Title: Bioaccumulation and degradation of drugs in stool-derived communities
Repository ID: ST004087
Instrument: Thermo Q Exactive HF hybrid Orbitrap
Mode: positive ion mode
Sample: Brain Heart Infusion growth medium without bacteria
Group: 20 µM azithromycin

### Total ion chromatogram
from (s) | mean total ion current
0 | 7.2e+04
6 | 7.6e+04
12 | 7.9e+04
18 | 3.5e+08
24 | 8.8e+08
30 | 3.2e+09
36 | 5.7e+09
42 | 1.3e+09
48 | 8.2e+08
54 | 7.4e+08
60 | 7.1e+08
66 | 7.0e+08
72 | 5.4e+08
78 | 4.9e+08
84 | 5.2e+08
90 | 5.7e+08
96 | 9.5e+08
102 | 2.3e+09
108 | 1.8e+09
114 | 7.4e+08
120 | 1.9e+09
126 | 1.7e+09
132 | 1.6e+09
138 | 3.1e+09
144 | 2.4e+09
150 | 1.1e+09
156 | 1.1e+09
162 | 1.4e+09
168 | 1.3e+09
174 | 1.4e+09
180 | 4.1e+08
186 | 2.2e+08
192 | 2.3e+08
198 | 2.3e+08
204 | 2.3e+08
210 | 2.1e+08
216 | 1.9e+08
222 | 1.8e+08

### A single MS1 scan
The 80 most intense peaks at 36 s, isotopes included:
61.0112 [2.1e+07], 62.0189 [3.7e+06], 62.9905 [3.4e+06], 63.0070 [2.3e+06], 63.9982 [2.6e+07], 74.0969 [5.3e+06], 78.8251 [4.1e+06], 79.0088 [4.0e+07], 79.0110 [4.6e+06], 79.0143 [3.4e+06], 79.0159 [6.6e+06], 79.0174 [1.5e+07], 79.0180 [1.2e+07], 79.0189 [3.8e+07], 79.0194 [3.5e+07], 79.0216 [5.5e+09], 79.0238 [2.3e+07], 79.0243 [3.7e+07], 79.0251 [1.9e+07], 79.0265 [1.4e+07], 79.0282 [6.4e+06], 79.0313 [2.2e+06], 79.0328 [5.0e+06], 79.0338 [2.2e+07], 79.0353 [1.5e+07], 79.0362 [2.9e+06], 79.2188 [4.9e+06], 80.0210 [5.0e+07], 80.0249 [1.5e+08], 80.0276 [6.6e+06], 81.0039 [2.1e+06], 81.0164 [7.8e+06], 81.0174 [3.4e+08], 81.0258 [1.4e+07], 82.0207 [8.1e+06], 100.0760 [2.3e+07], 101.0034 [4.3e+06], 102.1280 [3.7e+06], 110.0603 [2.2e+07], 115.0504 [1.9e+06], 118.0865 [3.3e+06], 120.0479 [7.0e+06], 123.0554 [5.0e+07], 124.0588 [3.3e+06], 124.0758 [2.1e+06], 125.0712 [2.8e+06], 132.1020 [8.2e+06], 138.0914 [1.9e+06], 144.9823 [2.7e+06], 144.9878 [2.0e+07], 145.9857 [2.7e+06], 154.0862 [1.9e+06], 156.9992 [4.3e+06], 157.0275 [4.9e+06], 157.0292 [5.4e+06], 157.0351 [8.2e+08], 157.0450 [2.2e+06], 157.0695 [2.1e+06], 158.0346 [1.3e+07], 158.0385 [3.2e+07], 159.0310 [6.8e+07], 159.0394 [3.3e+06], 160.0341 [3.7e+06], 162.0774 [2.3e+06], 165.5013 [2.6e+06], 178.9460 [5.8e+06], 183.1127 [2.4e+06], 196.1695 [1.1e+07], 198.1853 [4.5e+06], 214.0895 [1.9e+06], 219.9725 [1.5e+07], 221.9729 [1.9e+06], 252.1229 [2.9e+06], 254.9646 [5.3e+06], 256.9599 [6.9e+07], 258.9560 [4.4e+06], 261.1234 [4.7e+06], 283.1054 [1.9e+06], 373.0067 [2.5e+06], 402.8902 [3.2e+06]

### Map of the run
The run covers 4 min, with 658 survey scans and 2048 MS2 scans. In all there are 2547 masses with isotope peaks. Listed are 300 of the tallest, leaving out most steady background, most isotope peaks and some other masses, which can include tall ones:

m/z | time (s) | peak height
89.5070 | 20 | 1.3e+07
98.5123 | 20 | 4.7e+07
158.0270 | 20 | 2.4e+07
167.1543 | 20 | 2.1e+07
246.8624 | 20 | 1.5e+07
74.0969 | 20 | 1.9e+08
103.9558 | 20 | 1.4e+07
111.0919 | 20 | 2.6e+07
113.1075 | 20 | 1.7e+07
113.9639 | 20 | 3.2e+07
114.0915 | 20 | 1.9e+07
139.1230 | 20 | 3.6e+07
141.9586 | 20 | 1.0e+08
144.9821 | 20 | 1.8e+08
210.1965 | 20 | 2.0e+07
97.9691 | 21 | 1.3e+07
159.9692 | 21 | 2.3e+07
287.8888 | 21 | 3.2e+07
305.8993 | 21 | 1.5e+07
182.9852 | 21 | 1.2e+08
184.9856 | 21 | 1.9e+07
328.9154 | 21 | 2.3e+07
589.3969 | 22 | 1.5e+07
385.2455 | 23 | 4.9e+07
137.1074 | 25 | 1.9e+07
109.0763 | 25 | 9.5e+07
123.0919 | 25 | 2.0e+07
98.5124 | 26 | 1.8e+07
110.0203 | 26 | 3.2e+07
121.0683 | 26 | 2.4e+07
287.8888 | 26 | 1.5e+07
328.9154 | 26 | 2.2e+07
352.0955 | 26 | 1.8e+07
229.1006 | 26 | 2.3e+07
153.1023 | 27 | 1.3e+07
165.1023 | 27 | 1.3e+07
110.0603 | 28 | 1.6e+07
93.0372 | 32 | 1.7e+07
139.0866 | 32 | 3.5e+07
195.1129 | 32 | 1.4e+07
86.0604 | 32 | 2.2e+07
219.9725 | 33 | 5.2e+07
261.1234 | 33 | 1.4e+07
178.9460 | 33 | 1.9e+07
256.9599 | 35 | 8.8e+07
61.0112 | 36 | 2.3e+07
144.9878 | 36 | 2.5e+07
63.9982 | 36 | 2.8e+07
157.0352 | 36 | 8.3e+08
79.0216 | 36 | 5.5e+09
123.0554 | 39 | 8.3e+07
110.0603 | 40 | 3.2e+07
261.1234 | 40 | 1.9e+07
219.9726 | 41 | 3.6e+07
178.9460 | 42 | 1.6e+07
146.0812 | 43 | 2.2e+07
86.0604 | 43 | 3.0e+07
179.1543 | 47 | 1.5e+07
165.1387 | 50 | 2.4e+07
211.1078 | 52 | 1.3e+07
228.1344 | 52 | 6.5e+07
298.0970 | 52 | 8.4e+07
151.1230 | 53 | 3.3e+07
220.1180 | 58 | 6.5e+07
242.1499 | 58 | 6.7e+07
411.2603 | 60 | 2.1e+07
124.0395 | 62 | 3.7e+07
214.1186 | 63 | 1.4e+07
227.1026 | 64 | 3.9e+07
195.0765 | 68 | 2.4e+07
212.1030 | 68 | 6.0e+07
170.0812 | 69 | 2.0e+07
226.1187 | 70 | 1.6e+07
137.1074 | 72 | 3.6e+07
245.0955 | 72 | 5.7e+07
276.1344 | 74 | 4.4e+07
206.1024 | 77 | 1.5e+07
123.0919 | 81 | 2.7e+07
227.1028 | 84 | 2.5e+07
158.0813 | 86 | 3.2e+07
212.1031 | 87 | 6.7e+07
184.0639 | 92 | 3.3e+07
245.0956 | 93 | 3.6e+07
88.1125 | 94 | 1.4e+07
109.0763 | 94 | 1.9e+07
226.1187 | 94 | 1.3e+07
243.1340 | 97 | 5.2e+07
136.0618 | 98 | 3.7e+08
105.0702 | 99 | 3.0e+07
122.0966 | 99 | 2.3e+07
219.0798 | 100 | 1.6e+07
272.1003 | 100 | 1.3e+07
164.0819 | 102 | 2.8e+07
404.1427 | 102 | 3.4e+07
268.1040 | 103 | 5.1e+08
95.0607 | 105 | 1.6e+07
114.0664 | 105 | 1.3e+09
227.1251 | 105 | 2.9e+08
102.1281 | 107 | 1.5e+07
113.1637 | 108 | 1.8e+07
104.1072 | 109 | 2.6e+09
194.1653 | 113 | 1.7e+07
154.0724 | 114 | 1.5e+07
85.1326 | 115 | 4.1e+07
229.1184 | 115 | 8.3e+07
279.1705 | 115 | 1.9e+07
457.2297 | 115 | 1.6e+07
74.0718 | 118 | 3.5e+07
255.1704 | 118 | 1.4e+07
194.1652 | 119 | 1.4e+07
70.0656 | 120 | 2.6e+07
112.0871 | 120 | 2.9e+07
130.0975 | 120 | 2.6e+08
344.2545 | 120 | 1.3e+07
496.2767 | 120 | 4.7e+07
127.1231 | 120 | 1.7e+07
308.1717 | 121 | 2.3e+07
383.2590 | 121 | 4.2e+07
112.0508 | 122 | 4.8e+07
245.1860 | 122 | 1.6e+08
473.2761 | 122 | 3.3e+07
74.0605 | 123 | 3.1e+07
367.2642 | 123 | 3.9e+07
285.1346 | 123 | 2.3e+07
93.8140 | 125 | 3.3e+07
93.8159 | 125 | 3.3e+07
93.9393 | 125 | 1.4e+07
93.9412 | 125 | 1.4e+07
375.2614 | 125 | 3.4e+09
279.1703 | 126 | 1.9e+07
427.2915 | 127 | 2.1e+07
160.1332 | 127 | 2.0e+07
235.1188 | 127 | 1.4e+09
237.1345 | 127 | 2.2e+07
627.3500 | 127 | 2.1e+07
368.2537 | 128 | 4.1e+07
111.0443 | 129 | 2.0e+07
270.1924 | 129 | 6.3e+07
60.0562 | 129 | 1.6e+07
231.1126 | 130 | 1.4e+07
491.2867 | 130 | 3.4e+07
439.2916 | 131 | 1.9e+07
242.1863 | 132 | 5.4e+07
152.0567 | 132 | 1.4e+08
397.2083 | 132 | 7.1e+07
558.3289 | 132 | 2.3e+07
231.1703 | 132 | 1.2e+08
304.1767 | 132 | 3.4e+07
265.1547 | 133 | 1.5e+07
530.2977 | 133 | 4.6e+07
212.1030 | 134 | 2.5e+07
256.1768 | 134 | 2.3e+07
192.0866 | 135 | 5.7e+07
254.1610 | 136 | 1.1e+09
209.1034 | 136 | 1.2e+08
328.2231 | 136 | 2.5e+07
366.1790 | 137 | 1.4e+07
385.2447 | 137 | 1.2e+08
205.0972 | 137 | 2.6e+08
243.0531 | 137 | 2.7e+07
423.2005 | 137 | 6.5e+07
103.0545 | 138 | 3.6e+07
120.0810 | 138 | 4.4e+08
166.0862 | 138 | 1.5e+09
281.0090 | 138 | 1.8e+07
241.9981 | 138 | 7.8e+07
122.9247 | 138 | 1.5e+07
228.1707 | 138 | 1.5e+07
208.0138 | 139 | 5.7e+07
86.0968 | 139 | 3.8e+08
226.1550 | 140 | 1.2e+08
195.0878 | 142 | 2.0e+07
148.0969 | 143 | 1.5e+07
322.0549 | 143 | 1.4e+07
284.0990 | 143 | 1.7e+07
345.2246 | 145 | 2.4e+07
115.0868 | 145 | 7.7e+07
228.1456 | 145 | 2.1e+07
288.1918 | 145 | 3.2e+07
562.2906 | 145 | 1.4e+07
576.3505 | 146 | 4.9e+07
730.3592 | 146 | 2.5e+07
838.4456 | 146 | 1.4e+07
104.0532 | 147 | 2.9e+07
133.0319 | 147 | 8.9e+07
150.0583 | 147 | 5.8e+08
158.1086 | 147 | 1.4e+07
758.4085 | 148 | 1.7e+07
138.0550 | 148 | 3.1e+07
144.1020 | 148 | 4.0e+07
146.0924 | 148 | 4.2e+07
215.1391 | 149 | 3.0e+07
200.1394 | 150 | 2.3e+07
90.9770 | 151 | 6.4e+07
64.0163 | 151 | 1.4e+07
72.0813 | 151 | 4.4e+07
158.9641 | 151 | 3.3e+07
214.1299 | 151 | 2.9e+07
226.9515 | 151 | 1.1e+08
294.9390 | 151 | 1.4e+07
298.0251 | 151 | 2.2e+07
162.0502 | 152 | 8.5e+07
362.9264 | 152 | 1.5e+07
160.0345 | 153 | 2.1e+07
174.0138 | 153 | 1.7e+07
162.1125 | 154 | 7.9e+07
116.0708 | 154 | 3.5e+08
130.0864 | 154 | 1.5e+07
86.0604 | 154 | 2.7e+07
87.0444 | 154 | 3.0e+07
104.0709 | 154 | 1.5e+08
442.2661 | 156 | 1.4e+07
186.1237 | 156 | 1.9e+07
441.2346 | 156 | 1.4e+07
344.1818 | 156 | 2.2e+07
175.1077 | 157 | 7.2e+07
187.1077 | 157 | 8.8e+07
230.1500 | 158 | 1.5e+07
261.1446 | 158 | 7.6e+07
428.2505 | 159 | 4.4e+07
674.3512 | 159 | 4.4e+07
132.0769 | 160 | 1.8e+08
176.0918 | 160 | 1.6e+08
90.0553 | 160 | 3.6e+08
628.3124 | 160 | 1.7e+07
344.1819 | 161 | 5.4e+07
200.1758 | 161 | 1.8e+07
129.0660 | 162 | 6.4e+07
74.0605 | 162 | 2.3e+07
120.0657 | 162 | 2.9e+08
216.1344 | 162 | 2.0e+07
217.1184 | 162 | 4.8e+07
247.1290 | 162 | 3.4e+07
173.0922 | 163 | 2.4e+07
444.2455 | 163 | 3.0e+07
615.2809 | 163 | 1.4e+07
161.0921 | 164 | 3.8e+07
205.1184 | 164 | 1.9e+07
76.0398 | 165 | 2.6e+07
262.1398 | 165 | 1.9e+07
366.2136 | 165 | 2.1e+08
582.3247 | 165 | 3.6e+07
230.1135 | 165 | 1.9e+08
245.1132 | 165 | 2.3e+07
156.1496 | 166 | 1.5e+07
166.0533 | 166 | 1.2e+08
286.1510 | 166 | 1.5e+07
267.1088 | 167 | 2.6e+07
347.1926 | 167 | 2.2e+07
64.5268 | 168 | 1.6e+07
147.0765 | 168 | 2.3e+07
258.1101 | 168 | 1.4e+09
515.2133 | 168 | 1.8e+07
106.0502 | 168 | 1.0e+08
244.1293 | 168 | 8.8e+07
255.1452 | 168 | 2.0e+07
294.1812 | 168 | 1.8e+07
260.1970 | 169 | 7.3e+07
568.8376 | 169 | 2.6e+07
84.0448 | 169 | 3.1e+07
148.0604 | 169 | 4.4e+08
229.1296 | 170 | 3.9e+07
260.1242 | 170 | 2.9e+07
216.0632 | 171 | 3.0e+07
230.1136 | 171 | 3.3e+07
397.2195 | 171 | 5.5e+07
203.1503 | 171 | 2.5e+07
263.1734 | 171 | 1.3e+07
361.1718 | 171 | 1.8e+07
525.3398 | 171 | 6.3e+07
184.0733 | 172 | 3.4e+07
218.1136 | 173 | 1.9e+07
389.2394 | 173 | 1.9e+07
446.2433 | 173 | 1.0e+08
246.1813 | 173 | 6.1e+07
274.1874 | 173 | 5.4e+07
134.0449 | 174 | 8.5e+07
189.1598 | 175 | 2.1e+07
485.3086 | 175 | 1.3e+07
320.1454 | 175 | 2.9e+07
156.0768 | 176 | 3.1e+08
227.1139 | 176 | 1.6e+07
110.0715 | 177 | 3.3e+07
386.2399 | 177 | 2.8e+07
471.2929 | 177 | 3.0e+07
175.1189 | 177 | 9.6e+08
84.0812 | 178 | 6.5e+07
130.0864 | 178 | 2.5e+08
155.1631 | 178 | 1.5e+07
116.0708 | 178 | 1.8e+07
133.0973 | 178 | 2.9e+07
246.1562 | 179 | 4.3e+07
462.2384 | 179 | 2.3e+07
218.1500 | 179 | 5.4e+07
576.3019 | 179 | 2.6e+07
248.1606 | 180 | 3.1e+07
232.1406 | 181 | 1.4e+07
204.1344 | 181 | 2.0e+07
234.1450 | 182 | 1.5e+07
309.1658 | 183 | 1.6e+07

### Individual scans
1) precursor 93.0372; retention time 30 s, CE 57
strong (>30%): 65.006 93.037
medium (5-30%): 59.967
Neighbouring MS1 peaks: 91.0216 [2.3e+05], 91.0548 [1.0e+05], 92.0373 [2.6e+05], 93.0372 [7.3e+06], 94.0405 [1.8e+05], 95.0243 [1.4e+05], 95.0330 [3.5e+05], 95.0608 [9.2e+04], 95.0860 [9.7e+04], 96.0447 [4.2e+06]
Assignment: [M+H]+ of C3H8OS; best candidate, uncertain: 1-methylsulfinylethane, CCS(C)=O. Confidence 0.51.
Chance of each structure for C3H8OS [M+H]+: 1-methylsulfinylethane, CCS(C)=O, p=0.51; none of these, p=0.49
Assigned peaks: 93.037: C3H9OS+ precursor; 65.006: CH5OS+ (C2H4 lost)

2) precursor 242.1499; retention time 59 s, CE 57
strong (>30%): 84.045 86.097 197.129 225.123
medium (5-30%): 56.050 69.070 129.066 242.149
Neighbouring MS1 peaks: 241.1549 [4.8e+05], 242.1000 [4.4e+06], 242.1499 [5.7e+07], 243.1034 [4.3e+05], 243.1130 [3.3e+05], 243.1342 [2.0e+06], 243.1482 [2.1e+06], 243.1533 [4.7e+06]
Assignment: [M+H]+ of C11H19N3O3; a weak lead is CC(C)CC1NC(=O)C(CCC(N)=O)NC1=O or something close to it. Confidence 0.64.
Assigned peaks: 242.149: C11H20N3O3+ precursor; 225.123: C11H17N2O3+ (NH3 lost); 197.129: C10H17N2O2+ (CH3NO lost); 129.066: C5H9N2O2+; 86.097: C5H12N+; 84.045: C4H6NO+; 69.070: C5H9+; 56.050: C3H6N+

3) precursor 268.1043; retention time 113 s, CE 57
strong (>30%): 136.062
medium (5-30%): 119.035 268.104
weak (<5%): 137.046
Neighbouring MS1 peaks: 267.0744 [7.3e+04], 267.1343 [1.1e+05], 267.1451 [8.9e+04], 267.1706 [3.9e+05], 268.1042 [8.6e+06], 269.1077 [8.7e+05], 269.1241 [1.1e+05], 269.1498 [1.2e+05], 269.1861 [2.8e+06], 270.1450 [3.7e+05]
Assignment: Level 2: Adenosine | C10H13N5O4 | [M+H]+ | Nc1ncnc2c1ncn2C1OC(CO)C(O)C1O.
Assigned peaks: 268.104: C10H14N5O4+ precursor; 137.046: C5H5N4O+; 136.062: C5H6N5+ protonated adenine; 119.035: C5H3N4+

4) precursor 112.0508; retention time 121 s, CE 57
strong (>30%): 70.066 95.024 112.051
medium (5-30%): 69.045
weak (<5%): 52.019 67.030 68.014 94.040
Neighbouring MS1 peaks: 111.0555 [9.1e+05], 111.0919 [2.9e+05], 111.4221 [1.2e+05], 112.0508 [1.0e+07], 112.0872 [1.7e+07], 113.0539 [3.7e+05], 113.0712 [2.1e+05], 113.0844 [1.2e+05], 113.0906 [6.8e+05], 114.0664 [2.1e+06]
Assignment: [M+H]+ of C4H5N3O, probably Cytosine, N=c1ccnc(O)[nH]1. The spectrum may be mixed.

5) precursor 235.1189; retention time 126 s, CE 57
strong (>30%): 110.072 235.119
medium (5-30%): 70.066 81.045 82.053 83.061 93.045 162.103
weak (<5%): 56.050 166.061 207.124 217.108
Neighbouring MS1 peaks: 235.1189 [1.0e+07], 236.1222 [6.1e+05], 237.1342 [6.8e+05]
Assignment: Level 2: Cyclo(his-pro) | C11H14N4O2 | [M+H]+ | O=C1NC(Cc2cnc[nH]2)C(=O)N2CCCC12.
Assigned peaks: 235.119: C11H15N4O2+ precursor; 217.108: C11H13N4O+ (H2O lost); 207.124: C10H15N4O+ (CO lost); 166.061: C7H8N3O2+ (C4H7N lost); 162.103: C9H12N3+ (C2H3NO2 lost); 110.072: C5H8N3+ histidine immonium; 93.045: C5H5N2+; 83.061: C4H7N2+ (*Cc1cnc[nH]1); 81.045: C4H5N2+ (*Cc1cnc[nH]1); 70.066: C4H8N+ pyrrolinium (proline/pyrrolidine immonium); 56.050: C3H6N+

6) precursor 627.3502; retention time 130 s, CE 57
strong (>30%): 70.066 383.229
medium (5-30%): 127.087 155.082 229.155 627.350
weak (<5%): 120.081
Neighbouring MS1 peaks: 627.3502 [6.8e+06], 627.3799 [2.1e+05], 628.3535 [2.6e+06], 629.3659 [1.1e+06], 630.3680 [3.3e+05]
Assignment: Likely Isoleucine, L-prolyl-phenylalanyl-prolylglycyl-prolyl-, CCC(C)C(NC(=O)C1CCCN1C(=O)CNC(=O)C1CCCN1C(=O)C(Cc1ccccc1)NC(=O)C1CCCN1)C(=O)O or a close isomer (C32H46N6O7, [M+H]+). Confidence 0.73.
Assigned peaks: 627.350: C32H47N6O7+ precursor; 383.229: C18H31N4O5+; 229.155: C11H21N2O3+; 155.082: C7H11N2O2+; 127.087: C6H11N2O+; 120.081: C8H10N+; 70.066: C4H8N+

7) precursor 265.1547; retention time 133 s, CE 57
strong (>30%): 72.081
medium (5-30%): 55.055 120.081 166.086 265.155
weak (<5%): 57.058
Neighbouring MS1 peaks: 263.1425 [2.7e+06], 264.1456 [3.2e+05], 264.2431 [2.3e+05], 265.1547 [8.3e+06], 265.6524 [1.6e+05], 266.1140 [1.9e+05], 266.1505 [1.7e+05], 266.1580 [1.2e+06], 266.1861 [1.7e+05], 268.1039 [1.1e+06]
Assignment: [M+H]+, C14H20N2O3, CC(C)C(N)C(=O)NC(Cc1ccccc1)C(=O)O, Valylphenylalanine [level 2].
Assigned peaks: 265.155: C14H21N2O3+ precursor; 166.086: C9H12NO2+ (*NC(Cc1ccccc1)C(=O)O); 120.081: C8H10N+ phenylalanine immonium; 72.081: C4H10N+ valine immonium; 55.055: C4H7+

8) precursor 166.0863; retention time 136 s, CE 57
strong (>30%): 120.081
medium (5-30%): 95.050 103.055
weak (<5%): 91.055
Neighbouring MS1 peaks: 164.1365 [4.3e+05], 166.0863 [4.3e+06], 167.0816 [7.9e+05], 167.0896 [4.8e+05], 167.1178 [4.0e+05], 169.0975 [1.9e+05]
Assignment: C9H11NO2, seen as [M+H]+. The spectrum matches Phenylalanine, NC(Cc1ccccc1)C(=O)O (MSI level 2).
Assigned peaks: 120.081: C8H10N+ phenylalanine immonium; 103.055: C8H7+ (CH5NO2 lost); 95.050: C6H7O+ (C3H5NO lost); 91.055: C7H7+ benzyl/tropylium

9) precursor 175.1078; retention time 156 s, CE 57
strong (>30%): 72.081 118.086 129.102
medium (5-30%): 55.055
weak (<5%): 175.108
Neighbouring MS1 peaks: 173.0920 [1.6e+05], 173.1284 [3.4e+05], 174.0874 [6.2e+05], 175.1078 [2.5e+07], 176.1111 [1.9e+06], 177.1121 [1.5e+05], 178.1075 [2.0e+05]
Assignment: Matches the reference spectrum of Gly-Val. Formula C7H14N2O3, ion [M+H]+, structure CC(C)C(N=C(O)CN)C(=O)O.
Assigned peaks: 175.108: C7H15N2O3+ precursor; 129.102: C6H13N2O+ (CH2O2 lost); 118.086: C5H12NO2+ (C2H3NO lost); 72.081: C4H10N+ valine immonium; 55.055: C4H7+

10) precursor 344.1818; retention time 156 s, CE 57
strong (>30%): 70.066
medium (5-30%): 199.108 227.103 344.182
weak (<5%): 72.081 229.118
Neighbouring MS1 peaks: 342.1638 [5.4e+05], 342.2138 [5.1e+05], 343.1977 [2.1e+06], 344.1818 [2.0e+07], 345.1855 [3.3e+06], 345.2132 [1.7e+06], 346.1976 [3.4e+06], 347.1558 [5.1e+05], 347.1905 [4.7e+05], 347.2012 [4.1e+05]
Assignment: Likely Pro-Glu-Val, CC(C)C(NC(=O)C(CCC(=O)O)NC(=O)C1CCCN1)C(=O)O or a close isomer (C15H25N3O6, [M+H]+). Confidence 0.77.
Assigned peaks: 344.182: C15H26N3O6+ precursor; 229.118: C10H17N2O4+; 227.103: C10H15N2O4+; 199.108: C9H15N2O3+; 72.081: C4H10N+; 70.066: C4H8N+

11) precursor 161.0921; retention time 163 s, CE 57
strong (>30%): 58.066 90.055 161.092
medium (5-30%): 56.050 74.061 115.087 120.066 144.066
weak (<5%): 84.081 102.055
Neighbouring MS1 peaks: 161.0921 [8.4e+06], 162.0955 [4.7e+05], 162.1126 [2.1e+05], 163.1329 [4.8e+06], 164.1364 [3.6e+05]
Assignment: Likely alanyl-L-alanine, CC(N)C(=O)NC(C)C(=O)O or a close isomer (C6H12N2O3, [M+H]+). Confidence 0.71.
Assigned peaks: 161.092: C6H13N2O3+ precursor; 144.066: C6H10NO3+ (NH3 lost); 120.066: C4H10NO3+ (C2H3N lost); 115.087: C5H11N2O+ (CH2O2 lost); 102.055: C4H8NO2+ (C2H5NO lost); 90.055: C3H8NO2+ (C3H5NO lost); 84.081: C5H10N+ (CH3NO3 lost); 74.061: C3H8NO+ (C3H5NO2 lost); 58.066: C3H8N+; 56.050: C3H6N+

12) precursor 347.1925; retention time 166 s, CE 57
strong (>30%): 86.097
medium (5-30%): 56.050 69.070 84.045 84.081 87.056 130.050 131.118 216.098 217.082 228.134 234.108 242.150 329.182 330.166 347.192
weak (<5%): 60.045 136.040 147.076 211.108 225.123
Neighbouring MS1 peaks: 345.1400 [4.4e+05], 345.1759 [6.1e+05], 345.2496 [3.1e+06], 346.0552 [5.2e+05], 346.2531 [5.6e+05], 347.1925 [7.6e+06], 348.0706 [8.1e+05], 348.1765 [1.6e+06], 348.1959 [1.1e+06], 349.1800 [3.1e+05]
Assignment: [M+H]+ of C14H26N4O6; a weak lead is Ile-Asn-Thr, CCC(C)C(N)C(=O)NC(CC(N)=O)C(=O)NC(C(=O)O)C(C)O or something close to it. Confidence 0.52.
Chance of each structure for C14H26N4O6 [M+H]+: Ile-Asn-Thr, CCC(C)C(N)C(=O)NC(CC(N)=O)C(=O)NC(C(=O)O)C(C)O, p=0.42; Leu-Asn-Thr, CC(C)CC(N)C(=O)NC(CC(N)=O)C(=O)NC(C(=O)O)C(C)O, p=0.07; none of these, p=0.51
Assigned peaks: 347.192: C14H27N4O6+ precursor; 330.166: C14H24N3O6+ (NH3 lost); 329.182: C14H25N4O5+ (H2O lost); 242.150: C11H20N3O3+; 234.108: C8H16N3O5+; 228.134: C10H18N3O3+; 225.123: C11H17N2O3+; 217.082: C8H13N2O5+; 216.098: C8H14N3O4+; 211.108: C10H15N2O3+; 147.076: C5H11N2O3+; 136.040: C7H6NO2+; 131.118: C6H15N2O+; 130.050: C5H8NO3+; 87.056: C3H7N2O+; 86.097: C5H12N+; 84.081: C5H10N+; 84.045: C4H6NO+; 69.070: C5H9+; 60.045: C2H6NO+; 56.050: C3H6N+

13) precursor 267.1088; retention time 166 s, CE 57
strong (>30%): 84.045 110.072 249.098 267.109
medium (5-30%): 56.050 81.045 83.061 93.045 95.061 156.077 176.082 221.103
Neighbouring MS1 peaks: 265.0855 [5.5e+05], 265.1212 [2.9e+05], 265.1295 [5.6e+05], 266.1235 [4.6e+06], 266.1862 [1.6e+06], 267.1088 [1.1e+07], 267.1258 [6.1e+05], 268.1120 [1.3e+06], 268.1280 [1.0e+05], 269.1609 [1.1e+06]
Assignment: [M+H]+ of C11H14N4O4; a weak lead is O=C1CCC(C(=O)NC(Cc2cnc[nH]2)C(=O)O)N1 or something close to it. Confidence 0.63.
Assigned peaks: 267.109: C11H15N4O4+ precursor; 221.103: C10H13N4O2+ (CH2O2 lost); 176.082: C9H10N3O+ (C2H5NO3 lost); 156.077: C6H10N3O2+; 110.072: C5H8N3+; 95.061: C5H7N2+; 93.045: C5H5N2+; 84.045: C4H6NO+; 83.061: C4H7N2+; 81.045: C4H5N2+; 56.050: C3H6N+

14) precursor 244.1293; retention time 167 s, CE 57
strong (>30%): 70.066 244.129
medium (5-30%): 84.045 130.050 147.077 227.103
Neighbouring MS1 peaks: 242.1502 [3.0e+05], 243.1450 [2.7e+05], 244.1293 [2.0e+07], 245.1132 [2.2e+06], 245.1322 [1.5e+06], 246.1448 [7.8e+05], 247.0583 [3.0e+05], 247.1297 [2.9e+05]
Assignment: Likely Pro-Gln, NC(=O)CCC(NC(=O)C1CCCN1)C(=O)O or a close isomer (C10H17N3O4, [M+H]+). Confidence 0.83.
Assigned peaks: 244.129: C10H18N3O4+ precursor; 227.103: C10H15N2O4+ (NH3 lost); 147.077: C5H11N2O3+ (C5H7NO lost); 130.050: C5H8NO3+; 84.045: C4H6NO+; 70.066: C4H8N+

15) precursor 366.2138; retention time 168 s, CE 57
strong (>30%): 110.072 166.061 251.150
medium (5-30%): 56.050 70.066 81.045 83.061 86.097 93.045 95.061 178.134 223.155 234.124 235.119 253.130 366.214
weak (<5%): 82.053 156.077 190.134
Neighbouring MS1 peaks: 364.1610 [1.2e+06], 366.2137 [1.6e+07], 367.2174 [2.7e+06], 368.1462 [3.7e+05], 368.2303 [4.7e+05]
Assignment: [M+H]+ of C17H27N5O4; a weak lead is CC(C)CC(N)C(=O)NC(Cc1cnc[nH]1)C(=O)N1CCCC1C(=O)O or something close to it. Confidence 0.52.
Chance of each structure for C17H27N5O4 [M+H]+: CC(C)CC(N)C(=O)NC(Cc1cnc[nH]1)C(=O)N1CCCC1C(=O)O, p=0.39; CCC(C)C(N)C(=O)NC(Cc1cnc[nH]1)C(=O)N1CCCC1C(=O)O, p=0.17; none of these, p=0.44
Assigned peaks: 366.214: C17H28N5O4+ precursor; 253.130: C11H17N4O3+; 251.150: C12H19N4O2+; 235.119: C11H15N4O2+; 234.124: C12H16N3O2+; 190.134: C11H16N3+; 178.134: C10H16N3+; 166.061: C7H8N3O2+; 156.077: C6H10N3O2+; 110.072: C5H8N3+; 95.061: C5H7N2+; 93.045: C5H5N2+; 86.097: C5H12N+; 83.061: C4H7N2+; 81.045: C4H5N2+; 70.066: C4H8N+; 56.050: C3H6N+

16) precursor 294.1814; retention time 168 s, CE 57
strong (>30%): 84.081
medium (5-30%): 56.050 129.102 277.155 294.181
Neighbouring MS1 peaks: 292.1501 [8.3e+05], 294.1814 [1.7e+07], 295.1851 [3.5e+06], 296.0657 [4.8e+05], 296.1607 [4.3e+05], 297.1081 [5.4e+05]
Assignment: [M+H]+ of C15H23N3O3; a weak lead is Lysylphenylalanine, NCCCCC(N)C(=O)NC(Cc1ccccc1)C(=O)O or something close to it. Confidence 0.59.
Assigned peaks: 294.181: C15H24N3O3+ precursor; 277.155: C15H21N2O3+ (NH3 lost); 129.102: C6H13N2O+; 84.081: C5H10N+; 56.050: C3H6N+

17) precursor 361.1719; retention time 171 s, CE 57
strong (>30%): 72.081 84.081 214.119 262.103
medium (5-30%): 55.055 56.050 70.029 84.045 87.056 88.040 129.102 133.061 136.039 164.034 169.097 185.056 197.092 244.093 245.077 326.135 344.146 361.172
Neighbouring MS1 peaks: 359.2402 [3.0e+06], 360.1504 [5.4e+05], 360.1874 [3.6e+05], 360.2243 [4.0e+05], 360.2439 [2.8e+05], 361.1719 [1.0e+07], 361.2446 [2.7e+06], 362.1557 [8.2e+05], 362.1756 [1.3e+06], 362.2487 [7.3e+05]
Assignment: [M+H]+ of C14H24N4O7; a weak lead is Val-Asn-Glu, CC(C)C(N)C(=O)NC(CC(N)=O)C(=O)NC(CCC(=O)O)C(=O)O or something close to it. Confidence 0.59.
Assigned peaks: 361.172: C14H25N4O7+ precursor; 344.146: C14H22N3O7+ (NH3 lost); 326.135: C14H20N3O6+ (H2O + NH3 lost); 262.103: C9H16N3O6+ (C5H9NO lost); 245.077: C9H13N2O6+; 244.093: C9H14N3O5+; 214.119: C9H16N3O3+; 197.092: C9H13N2O3+; 185.056: C7H9N2O4+; 169.097: C8H13N2O2+; 164.034: C8H6NO3+; 136.039: C7H6NO2+; 133.061: C4H9N2O3+; 129.102: C6H13N2O+; 88.040: C3H6NO2+; 87.056: C3H7N2O+; 84.081: C5H10N+; 84.045: C4H6NO+; 72.081: C4H10N+; 70.029: C3H4NO+; 56.050: C3H6N+; 55.055: C4H7+

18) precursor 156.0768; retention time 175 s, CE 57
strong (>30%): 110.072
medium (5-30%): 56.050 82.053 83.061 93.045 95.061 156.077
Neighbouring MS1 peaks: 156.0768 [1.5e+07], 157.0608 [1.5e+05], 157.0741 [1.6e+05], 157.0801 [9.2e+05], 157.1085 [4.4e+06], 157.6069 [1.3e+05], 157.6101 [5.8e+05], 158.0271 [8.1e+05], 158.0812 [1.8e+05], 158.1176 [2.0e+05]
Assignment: [M+H]+ of histidine (C6H9N3O2); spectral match. NC(Cc1cnc[nH]1)C(=O)O.
Assigned peaks: 156.077: C6H10N3O2+ precursor; 110.072: C5H8N3+ histidine immonium; 95.061: C5H7N2+ (CH3NO2 lost); 93.045: C5H5N2+ (CH5NO2 lost); 83.061: C4H7N2+ (*Cc1cnc[nH]1); 56.050: C3H6N+

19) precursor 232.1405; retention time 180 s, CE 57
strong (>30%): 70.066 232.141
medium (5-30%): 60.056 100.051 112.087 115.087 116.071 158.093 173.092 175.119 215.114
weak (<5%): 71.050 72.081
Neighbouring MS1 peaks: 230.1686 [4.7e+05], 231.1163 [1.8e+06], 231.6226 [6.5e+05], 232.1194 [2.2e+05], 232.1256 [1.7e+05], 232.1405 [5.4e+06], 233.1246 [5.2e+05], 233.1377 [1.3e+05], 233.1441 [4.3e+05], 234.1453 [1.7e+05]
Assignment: [M+H]+ of C8H17N5O3; a weak lead is Gly-Arg, N=C(N)NCCCC(NC(=O)CN)C(=O)O or something close to it. Confidence 0.66.
Assigned peaks: 232.141: C8H18N5O3+ precursor; 215.114: C8H15N4O3+ (NH3 lost); 175.119: C6H15N4O2+ (C2H3NO lost); 173.092: C7H13N2O3+ (CH5N3 lost); 158.093: C6H12N3O2+ (C2H6N2O lost); 116.071: C5H10NO2+; 115.087: C5H11N2O+; 112.087: C5H10N3+; 100.051: C3H6N3O+; 72.081: C4H10N+; 71.050: C4H7O+; 70.066: C4H8N+

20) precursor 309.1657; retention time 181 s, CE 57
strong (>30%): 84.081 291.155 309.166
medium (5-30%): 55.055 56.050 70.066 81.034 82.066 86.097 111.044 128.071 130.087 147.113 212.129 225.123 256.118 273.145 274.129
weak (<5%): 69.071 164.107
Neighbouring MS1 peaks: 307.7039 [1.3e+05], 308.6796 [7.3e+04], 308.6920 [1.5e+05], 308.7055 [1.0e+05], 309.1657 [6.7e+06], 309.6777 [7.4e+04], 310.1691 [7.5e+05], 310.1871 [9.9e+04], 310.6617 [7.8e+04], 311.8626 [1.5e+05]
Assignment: Level 3: C12H24N2O7 | [M+H]+ | fructosyl-lysine or isomer | C(CCNCC(=O)C(O)C(O)C(O)CO)CC(N)C(=O)O.
Assigned peaks: 309.166: C12H25N2O7+ precursor; 291.155: C12H23N2O6+ (H2O lost); 273.145: C12H21N2O5+ (2 H2O lost); 225.123: C11H17N2O3+; 212.129: C11H18NO3+; 164.107: C10H14NO+; 147.113: C6H15N2O2+; 130.087: C6H12NO2+; 128.071: C6H10NO2+; 111.044: C6H7O2+; 84.081: C5H10N+; 82.066: C5H8N+; 81.034: C5H5O+; 70.066: C4H8N+; 56.050: C3H6N+; 55.055: C4H7+

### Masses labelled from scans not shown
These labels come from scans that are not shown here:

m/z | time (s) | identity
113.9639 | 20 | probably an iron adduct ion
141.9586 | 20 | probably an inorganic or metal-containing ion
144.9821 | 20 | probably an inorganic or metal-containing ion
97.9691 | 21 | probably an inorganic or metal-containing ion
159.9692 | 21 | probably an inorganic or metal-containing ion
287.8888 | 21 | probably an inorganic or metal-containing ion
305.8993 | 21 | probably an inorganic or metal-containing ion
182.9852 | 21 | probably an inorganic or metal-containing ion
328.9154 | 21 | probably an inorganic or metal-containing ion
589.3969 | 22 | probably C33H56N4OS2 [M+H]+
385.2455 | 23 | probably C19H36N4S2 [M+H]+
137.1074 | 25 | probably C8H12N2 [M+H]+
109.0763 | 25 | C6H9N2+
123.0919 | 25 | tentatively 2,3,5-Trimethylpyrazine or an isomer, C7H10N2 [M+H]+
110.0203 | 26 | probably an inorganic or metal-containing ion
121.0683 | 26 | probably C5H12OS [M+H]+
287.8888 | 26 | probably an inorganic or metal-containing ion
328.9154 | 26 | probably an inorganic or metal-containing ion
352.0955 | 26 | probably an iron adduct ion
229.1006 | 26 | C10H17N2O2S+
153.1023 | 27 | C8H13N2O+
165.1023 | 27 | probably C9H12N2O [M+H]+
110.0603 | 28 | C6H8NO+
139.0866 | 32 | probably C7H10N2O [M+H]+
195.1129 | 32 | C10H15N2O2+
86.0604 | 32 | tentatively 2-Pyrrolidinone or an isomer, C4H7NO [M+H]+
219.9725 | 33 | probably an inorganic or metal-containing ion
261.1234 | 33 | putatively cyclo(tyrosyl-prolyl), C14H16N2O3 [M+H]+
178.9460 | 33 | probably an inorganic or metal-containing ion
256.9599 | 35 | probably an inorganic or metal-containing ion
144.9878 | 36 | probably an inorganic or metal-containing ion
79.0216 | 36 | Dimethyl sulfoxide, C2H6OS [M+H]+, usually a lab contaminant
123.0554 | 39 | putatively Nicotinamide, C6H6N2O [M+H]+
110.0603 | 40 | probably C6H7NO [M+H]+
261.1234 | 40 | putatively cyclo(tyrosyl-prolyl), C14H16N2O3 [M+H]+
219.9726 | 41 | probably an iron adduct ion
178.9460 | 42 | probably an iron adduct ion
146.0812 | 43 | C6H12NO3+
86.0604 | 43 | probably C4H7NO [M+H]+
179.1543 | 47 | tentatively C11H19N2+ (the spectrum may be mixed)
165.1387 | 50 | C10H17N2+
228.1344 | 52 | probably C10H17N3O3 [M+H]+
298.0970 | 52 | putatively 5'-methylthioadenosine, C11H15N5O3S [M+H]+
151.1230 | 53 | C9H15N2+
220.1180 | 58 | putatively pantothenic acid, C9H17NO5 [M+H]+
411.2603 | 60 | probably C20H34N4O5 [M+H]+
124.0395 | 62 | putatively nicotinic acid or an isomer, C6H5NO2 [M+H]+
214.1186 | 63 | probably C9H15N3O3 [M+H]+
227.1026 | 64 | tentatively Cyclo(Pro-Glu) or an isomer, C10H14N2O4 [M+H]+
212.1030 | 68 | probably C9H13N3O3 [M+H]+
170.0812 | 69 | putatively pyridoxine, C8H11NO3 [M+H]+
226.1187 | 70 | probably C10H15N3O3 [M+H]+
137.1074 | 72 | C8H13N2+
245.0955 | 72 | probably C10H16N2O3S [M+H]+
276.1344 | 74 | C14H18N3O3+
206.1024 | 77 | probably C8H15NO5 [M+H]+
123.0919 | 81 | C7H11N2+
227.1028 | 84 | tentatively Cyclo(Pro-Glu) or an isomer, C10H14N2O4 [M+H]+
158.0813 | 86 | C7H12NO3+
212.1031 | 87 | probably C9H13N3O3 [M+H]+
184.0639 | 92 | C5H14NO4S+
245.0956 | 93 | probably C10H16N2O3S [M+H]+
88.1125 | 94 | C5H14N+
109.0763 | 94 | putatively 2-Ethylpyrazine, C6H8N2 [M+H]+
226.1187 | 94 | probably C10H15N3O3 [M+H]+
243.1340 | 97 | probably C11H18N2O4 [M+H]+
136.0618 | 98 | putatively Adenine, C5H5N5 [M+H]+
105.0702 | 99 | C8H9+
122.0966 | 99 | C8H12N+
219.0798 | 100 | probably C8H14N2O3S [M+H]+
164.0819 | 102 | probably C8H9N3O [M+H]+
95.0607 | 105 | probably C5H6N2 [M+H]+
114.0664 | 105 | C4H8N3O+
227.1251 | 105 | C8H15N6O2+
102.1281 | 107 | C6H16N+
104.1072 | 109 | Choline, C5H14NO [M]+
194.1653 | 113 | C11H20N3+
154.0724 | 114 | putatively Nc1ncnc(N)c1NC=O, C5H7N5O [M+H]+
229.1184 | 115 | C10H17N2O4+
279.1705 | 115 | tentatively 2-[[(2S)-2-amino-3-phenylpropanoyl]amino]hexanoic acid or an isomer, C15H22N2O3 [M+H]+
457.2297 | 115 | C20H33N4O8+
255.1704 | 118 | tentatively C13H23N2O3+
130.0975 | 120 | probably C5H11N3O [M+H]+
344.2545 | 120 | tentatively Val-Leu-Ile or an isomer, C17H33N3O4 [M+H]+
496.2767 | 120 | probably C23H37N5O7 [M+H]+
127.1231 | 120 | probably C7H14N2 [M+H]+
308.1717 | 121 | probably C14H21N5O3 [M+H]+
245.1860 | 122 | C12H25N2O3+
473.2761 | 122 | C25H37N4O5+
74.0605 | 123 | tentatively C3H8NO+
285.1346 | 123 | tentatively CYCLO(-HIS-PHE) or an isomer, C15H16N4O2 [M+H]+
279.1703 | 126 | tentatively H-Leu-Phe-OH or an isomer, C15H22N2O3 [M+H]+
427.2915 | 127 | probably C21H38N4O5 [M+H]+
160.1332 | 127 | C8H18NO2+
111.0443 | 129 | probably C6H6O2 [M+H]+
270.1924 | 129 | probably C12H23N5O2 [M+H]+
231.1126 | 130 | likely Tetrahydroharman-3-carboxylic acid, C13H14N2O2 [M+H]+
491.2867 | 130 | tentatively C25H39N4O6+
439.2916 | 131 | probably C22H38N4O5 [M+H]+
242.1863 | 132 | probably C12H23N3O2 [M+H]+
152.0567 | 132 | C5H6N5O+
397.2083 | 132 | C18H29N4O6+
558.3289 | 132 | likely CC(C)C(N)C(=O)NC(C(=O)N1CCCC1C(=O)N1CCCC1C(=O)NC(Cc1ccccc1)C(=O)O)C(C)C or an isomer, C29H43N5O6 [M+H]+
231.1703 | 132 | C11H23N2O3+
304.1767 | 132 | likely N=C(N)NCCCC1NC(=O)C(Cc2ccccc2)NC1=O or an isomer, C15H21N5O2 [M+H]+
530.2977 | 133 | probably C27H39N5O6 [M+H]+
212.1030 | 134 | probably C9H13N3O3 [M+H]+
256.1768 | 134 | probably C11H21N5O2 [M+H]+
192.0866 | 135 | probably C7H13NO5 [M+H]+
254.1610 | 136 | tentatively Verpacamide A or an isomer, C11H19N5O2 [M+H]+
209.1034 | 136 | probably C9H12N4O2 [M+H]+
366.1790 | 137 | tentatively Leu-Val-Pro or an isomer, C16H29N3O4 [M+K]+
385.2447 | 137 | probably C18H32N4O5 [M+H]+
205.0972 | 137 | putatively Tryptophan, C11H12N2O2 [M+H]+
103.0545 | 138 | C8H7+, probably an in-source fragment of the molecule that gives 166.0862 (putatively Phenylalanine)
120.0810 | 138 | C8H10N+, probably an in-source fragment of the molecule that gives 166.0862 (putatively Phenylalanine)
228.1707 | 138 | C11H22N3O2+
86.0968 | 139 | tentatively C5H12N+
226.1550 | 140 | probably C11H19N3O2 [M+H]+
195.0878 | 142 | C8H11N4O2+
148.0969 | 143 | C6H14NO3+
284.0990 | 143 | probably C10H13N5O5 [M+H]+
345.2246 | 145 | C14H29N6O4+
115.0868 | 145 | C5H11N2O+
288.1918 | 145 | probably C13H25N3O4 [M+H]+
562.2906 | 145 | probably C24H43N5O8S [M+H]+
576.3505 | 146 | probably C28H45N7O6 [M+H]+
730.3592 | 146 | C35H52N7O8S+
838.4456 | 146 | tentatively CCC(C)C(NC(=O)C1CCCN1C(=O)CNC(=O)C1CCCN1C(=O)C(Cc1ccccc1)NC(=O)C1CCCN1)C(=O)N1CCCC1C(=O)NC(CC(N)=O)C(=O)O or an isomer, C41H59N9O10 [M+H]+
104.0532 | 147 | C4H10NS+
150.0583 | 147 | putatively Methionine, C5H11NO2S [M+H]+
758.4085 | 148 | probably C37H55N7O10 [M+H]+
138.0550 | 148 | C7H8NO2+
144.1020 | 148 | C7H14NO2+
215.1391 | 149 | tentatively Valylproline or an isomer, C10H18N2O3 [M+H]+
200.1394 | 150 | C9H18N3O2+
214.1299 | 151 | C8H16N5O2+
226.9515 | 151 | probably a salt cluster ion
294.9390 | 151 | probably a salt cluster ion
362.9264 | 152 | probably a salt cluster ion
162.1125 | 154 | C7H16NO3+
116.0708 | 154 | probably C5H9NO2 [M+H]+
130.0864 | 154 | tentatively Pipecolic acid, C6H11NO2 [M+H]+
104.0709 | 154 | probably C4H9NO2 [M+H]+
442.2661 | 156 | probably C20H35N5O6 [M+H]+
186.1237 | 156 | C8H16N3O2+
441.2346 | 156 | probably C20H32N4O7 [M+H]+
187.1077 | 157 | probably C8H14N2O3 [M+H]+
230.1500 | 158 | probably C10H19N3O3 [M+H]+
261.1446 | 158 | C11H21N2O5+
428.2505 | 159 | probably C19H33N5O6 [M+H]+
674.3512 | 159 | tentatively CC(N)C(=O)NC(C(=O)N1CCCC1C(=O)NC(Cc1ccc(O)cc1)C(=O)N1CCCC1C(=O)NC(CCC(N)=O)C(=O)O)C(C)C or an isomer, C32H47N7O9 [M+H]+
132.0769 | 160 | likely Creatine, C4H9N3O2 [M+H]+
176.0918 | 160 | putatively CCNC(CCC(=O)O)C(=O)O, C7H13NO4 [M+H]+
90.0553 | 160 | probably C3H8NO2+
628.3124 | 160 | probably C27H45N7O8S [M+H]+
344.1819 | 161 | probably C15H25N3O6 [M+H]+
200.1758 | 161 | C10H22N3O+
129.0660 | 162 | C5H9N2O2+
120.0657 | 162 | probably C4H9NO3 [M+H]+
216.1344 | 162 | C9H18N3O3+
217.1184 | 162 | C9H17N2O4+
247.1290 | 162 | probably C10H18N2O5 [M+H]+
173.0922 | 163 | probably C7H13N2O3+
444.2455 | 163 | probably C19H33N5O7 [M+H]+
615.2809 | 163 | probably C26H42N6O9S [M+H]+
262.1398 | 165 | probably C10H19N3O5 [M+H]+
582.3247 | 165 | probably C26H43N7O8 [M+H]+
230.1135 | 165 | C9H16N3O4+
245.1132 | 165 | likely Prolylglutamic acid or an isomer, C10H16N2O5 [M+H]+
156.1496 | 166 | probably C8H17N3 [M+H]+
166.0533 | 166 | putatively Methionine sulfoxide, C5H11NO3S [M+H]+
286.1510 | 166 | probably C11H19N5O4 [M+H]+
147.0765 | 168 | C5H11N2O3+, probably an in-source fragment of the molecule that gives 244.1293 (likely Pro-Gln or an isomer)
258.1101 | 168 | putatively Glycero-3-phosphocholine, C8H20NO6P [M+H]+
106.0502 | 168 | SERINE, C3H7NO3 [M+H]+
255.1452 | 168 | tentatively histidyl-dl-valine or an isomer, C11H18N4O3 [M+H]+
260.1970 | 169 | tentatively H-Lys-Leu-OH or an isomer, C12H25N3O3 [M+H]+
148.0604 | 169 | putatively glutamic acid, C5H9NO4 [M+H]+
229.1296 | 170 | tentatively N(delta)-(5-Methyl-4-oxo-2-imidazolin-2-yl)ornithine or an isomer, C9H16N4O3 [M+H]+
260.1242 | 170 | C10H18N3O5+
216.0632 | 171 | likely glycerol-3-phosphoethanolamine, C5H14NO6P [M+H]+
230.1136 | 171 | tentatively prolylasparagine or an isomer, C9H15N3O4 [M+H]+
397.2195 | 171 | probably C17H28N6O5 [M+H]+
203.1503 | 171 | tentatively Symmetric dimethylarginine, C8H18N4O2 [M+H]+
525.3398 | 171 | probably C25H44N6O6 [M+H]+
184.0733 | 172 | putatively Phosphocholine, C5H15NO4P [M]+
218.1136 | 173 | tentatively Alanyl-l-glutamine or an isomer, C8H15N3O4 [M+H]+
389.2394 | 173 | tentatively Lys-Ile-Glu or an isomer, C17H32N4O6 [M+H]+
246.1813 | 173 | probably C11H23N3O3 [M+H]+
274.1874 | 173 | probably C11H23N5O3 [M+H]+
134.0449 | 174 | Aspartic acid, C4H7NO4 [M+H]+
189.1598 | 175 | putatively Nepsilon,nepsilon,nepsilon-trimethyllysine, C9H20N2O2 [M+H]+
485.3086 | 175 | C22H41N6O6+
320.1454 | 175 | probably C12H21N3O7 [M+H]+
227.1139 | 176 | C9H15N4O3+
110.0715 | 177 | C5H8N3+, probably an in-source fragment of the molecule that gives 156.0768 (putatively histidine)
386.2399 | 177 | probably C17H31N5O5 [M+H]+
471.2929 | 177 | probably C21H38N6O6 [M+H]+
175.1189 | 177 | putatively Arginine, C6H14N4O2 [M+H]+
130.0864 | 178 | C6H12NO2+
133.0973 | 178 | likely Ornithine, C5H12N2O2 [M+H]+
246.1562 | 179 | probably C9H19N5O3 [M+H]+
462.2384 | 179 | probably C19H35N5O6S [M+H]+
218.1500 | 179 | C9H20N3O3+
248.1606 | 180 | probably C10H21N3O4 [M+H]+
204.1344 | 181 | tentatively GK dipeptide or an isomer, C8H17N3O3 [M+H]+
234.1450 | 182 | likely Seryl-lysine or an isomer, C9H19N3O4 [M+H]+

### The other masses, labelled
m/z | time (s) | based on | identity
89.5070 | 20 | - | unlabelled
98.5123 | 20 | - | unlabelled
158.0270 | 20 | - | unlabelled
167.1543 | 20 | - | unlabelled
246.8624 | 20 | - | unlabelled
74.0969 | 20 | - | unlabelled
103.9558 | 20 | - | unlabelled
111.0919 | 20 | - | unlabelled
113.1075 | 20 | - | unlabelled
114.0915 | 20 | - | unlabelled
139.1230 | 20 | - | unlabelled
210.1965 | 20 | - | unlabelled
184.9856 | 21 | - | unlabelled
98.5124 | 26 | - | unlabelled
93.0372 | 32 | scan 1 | tentatively 1-methylsulfinylethane, C3H8OS [M+H]+
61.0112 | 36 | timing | probably [M+H-H2O]+ of the molecule that gives 79.0216 (Dimethyl sulfoxide), usually a lab contaminant
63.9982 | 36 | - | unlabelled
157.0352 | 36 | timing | probably [2M+H]+ of the molecule that gives 79.0216 (Dimethyl sulfoxide), usually a lab contaminant
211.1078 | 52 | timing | probably [M+H-NH3]+ of the molecule that gives 228.1344 (C10H17N3O3)
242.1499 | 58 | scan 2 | tentatively CC(C)CC1NC(=O)C(CCC(N)=O)NC1=O or an isomer, C11H19N3O3 [M+H]+
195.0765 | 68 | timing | probably [M+H-NH3]+ of the molecule that gives 212.1030 (C9H13N3O3)
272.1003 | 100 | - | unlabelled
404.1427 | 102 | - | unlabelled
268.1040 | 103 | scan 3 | putatively Adenosine, C10H13N5O4 [M+H]+
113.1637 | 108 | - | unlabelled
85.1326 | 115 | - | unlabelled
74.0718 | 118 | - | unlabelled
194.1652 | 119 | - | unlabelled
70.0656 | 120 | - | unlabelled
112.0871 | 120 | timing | probably [M+H-H2O]+ of the molecule that gives 130.0975 (C5H11N3O)
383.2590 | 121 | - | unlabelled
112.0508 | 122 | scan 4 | likely Cytosine, C4H5N3O [M+H]+ (the spectrum may be mixed)
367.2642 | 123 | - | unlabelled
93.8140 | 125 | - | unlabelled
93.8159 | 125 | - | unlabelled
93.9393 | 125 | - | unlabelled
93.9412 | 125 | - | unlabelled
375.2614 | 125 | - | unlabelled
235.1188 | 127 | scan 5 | putatively Cyclo(his-pro), C11H14N4O2 [M+H]+
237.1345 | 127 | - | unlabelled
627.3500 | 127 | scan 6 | likely Isoleucine, L-prolyl-phenylalanyl-prolylglycyl-prolyl- or an isomer, C32H46N6O7 [M+H]+
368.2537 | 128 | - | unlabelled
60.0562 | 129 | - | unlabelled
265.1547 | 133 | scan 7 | putatively Valylphenylalanine, C14H20N2O3 [M+H]+
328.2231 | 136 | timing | probably [M+H]+ of the molecule that gives 366.1790 (tentatively Leu-Val-Pro or an isomer)
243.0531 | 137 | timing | probably [M+K]+ of the molecule that gives 205.0972 (putatively Tryptophan)
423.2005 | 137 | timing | probably [M+K]+ of the molecule that gives 385.2447 (C18H32N4O5)
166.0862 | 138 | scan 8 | putatively Phenylalanine, C9H11NO2 [M+H]+
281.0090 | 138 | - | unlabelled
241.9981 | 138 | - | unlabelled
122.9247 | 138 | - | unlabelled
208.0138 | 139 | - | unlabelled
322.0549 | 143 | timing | probably [M+K]+ of the molecule that gives 284.0990 (C10H13N5O5)
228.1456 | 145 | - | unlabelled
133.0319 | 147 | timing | probably [M+H-NH3]+ of the molecule that gives 150.0583 (putatively Methionine)
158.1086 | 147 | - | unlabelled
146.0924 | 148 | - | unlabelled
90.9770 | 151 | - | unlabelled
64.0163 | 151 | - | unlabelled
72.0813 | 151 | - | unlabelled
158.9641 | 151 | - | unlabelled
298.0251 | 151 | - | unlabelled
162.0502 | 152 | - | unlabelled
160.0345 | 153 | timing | probably [M+2Na-H]+ of the molecule that gives 116.0708 (C5H9NO2)
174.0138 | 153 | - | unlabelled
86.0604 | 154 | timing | probably [M+H-H2O]+ of the molecule that gives 104.0709 (C4H9NO2)
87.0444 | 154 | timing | probably [M+H-NH3]+ of the molecule that gives 104.0709 (C4H9NO2)
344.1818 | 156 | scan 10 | likely Pro-Glu-Val or an isomer, C15H25N3O6 [M+H]+
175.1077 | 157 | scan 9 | putatively Gly-Val, C7H14N2O3 [M+H]+
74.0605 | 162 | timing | probably an in-source fragment of the molecule that gives 161.0921 (likely alanyl-L-alanine or an isomer)
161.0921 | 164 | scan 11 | likely alanyl-L-alanine or an isomer, C6H12N2O3 [M+H]+
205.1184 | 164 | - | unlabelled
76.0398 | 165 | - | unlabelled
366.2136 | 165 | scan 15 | tentatively CC(C)CC(N)C(=O)NC(Cc1cnc[nH]1)C(=O)N1CCCC1C(=O)O or an isomer, C17H27N5O4 [M+H]+
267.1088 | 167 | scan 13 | tentatively O=C1CCC(C(=O)NC(Cc2cnc[nH]2)C(=O)O)N1 or an isomer, C11H14N4O4 [M+H]+
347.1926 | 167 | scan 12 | tentatively Ile-Asn-Thr or an isomer, C14H26N4O6 [M+H]+
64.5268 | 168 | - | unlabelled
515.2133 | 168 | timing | probably [2M+H]+ of the molecule that gives 258.1101 (putatively Glycero-3-phosphocholine)
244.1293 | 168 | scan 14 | likely Pro-Gln or an isomer, C10H17N3O4 [M+H]+
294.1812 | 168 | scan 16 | tentatively Lysylphenylalanine or an isomer, C15H23N3O3 [M+H]+
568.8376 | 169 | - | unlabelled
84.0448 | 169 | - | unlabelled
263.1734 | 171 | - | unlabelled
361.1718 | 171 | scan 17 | tentatively Val-Asn-Glu or an isomer, C14H24N4O7 [M+H]+
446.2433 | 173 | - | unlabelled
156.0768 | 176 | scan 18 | putatively histidine, C6H9N3O2 [M+H]+
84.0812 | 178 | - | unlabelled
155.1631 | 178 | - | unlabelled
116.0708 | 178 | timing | probably [M+H-NH3]+ of the molecule that gives 133.0973 (likely Ornithine)
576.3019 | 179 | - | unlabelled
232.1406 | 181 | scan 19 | tentatively Gly-Arg or an isomer, C8H17N5O3 [M+H]+
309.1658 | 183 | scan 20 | tentatively fructosyl-lysine or an isomer, C12H24N2O7 [M+H]+

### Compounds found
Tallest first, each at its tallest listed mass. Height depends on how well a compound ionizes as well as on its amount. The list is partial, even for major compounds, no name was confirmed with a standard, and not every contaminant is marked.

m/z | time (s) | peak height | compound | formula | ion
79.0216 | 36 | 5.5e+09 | Dimethyl sulfoxide, usually a lab contaminant | C2H6OS | [M+H]+
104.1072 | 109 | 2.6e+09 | Choline | C5H14NO | [M]+
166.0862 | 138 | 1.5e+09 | putatively Phenylalanine | C9H11NO2 | [M+H]+
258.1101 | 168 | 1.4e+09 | putatively Glycero-3-phosphocholine | C8H20NO6P | [M+H]+
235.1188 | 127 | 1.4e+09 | putatively Cyclo(his-pro) | C11H14N4O2 | [M+H]+
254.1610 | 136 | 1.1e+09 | tentatively Verpacamide A or an isomer | C11H19N5O2 | [M+H]+
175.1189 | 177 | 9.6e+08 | putatively Arginine | C6H14N4O2 | [M+H]+
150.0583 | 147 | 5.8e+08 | putatively Methionine | C5H11NO2S | [M+H]+
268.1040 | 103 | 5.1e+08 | putatively Adenosine | C10H13N5O4 | [M+H]+
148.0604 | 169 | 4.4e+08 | putatively glutamic acid | C5H9NO4 | [M+H]+
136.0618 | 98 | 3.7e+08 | putatively Adenine | C5H5N5 | [M+H]+
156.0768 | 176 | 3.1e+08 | putatively histidine | C6H9N3O2 | [M+H]+
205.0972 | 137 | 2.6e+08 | putatively Tryptophan | C11H12N2O2 | [M+H]+
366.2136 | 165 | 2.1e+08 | tentatively CC(C)CC(N)C(=O)NC(Cc1cnc[nH]1)C(=O)N1CCCC1C(=O)O or an isomer | C17H27N5O4 | [M+H]+
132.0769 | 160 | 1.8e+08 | likely Creatine | C4H9N3O2 | [M+H]+
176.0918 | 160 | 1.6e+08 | putatively CCNC(CCC(=O)O)C(=O)O | C7H13NO4 | [M+H]+
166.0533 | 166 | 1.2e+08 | putatively Methionine sulfoxide | C5H11NO3S | [M+H]+
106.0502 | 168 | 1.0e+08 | SERINE | C3H7NO3 | [M+H]+
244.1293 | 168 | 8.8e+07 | likely Pro-Gln or an isomer | C10H17N3O4 | [M+H]+
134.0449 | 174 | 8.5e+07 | Aspartic acid | C4H7NO4 | [M+H]+
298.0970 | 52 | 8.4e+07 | putatively 5'-methylthioadenosine | C11H15N5O3S | [M+H]+
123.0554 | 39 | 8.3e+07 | putatively Nicotinamide | C6H6N2O | [M+H]+
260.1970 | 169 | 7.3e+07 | tentatively H-Lys-Leu-OH or an isomer | C12H25N3O3 | [M+H]+
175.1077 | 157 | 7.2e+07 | putatively Gly-Val | C7H14N2O3 | [M+H]+
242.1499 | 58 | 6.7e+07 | tentatively CC(C)CC1NC(=O)C(CCC(N)=O)NC1=O or an isomer | C11H19N3O3 | [M+H]+
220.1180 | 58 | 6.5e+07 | putatively pantothenic acid | C9H17NO5 | [M+H]+
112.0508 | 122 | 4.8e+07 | likely Cytosine (the spectrum may be mixed) | C4H5N3O | [M+H]+
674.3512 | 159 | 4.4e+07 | tentatively CC(N)C(=O)NC(C(=O)N1CCCC1C(=O)NC(Cc1ccc(O)cc1)C(=O)N1CCCC1C(=O)NC(CCC(N)=O)C(=O)O)C(C)C or an isomer | C32H47N7O9 | [M+H]+
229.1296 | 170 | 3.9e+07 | tentatively N(delta)-(5-Methyl-4-oxo-2-imidazolin-2-yl)ornithine or an isomer | C9H16N4O3 | [M+H]+
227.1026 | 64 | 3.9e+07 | tentatively Cyclo(Pro-Glu) or an isomer | C10H14N2O4 | [M+H]+
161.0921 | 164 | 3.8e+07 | likely alanyl-L-alanine or an isomer | C6H12N2O3 | [M+H]+
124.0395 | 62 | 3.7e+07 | putatively nicotinic acid or an isomer | C6H5NO2 | [M+H]+
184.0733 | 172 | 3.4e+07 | putatively Phosphocholine | C5H15NO4P | [M]+
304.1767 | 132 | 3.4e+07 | likely N=C(N)NCCCC1NC(=O)C(Cc2ccccc2)NC1=O or an isomer | C15H21N5O2 | [M+H]+
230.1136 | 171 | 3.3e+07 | tentatively prolylasparagine or an isomer | C9H15N3O4 | [M+H]+
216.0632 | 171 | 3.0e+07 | likely glycerol-3-phosphoethanolamine | C5H14NO6P | [M+H]+
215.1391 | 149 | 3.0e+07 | tentatively Valylproline or an isomer | C10H18N2O3 | [M+H]+
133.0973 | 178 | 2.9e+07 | likely Ornithine | C5H12N2O2 | [M+H]+
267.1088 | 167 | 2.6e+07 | tentatively O=C1CCC(C(=O)NC(Cc2cnc[nH]2)C(=O)O)N1 or an isomer | C11H14N4O4 | [M+H]+
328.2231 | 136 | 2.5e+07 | tentatively Leu-Val-Pro or an isomer | C16H29N3O4 | probably [M+H]+
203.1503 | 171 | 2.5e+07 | tentatively Symmetric dimethylarginine | C8H18N4O2 | [M+H]+
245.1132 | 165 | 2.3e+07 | likely Prolylglutamic acid or an isomer | C10H16N2O5 | [M+H]+
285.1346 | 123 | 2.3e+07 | tentatively CYCLO(-HIS-PHE) or an isomer | C15H16N4O2 | [M+H]+
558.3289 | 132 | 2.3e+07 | likely CC(C)C(N)C(=O)NC(C(=O)N1CCCC1C(=O)N1CCCC1C(=O)NC(Cc1ccccc1)C(=O)O)C(C)C or an isomer | C29H43N5O6 | [M+H]+
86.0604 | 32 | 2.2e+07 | tentatively 2-Pyrrolidinone or an isomer | C4H7NO | [M+H]+
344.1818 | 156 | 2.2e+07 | likely Pro-Glu-Val or an isomer | C15H25N3O6 | [M+H]+
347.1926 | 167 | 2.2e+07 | tentatively Ile-Asn-Thr or an isomer | C14H26N4O6 | [M+H]+
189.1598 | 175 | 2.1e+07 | putatively Nepsilon,nepsilon,nepsilon-trimethyllysine | C9H20N2O2 | [M+H]+
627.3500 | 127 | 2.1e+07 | likely Isoleucine, L-prolyl-phenylalanyl-prolylglycyl-prolyl- or an isomer | C32H46N6O7 | [M+H]+
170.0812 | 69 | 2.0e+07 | putatively pyridoxine | C8H11NO3 | [M+H]+
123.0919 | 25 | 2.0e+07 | tentatively 2,3,5-Trimethylpyrazine or an isomer | C7H10N2 | [M+H]+
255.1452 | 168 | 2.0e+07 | tentatively histidyl-dl-valine or an isomer | C11H18N4O3 | [M+H]+
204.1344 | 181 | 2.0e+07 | tentatively GK dipeptide or an isomer | C8H17N3O3 | [M+H]+
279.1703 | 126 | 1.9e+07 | tentatively H-Leu-Phe-OH or an isomer | C15H22N2O3 | [M+H]+
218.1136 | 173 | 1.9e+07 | tentatively Alanyl-l-glutamine or an isomer | C8H15N3O4 | [M+H]+
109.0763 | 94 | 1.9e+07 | putatively 2-Ethylpyrazine | C6H8N2 | [M+H]+
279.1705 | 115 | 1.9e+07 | tentatively 2-[[(2S)-2-amino-3-phenylpropanoyl]amino]hexanoic acid or an isomer | C15H22N2O3 | [M+H]+
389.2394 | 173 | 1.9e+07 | tentatively Lys-Ile-Glu or an isomer | C17H32N4O6 | [M+H]+
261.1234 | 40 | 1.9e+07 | putatively cyclo(tyrosyl-prolyl) | C14H16N2O3 | [M+H]+
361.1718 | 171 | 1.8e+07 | tentatively Val-Asn-Glu or an isomer | C14H24N4O7 | [M+H]+
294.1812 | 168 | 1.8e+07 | tentatively Lysylphenylalanine or an isomer | C15H23N3O3 | [M+H]+
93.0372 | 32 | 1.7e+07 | tentatively 1-methylsulfinylethane | C3H8OS | [M+H]+
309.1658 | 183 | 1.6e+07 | tentatively fructosyl-lysine or an isomer | C12H24N2O7 | [M+H]+
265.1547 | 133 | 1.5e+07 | putatively Valylphenylalanine | C14H20N2O3 | [M+H]+
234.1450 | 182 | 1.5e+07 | likely Seryl-lysine or an isomer | C9H19N3O4 | [M+H]+
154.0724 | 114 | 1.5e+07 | putatively Nc1ncnc(N)c1NC=O | C5H7N5O | [M+H]+
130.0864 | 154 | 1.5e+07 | tentatively Pipecolic acid | C6H11NO2 | [M+H]+
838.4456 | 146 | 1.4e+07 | tentatively CCC(C)C(NC(=O)C1CCCN1C(=O)CNC(=O)C1CCCN1C(=O)C(Cc1ccccc1)NC(=O)C1CCCN1)C(=O)N1CCCC1C(=O)NC(CC(N)=O)C(=O)O or an isomer | C41H59N9O10 | [M+H]+
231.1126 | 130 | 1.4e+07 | likely Tetrahydroharman-3-carboxylic acid | C13H14N2O2 | [M+H]+
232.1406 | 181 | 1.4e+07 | tentatively Gly-Arg or an isomer | C8H17N5O3 | [M+H]+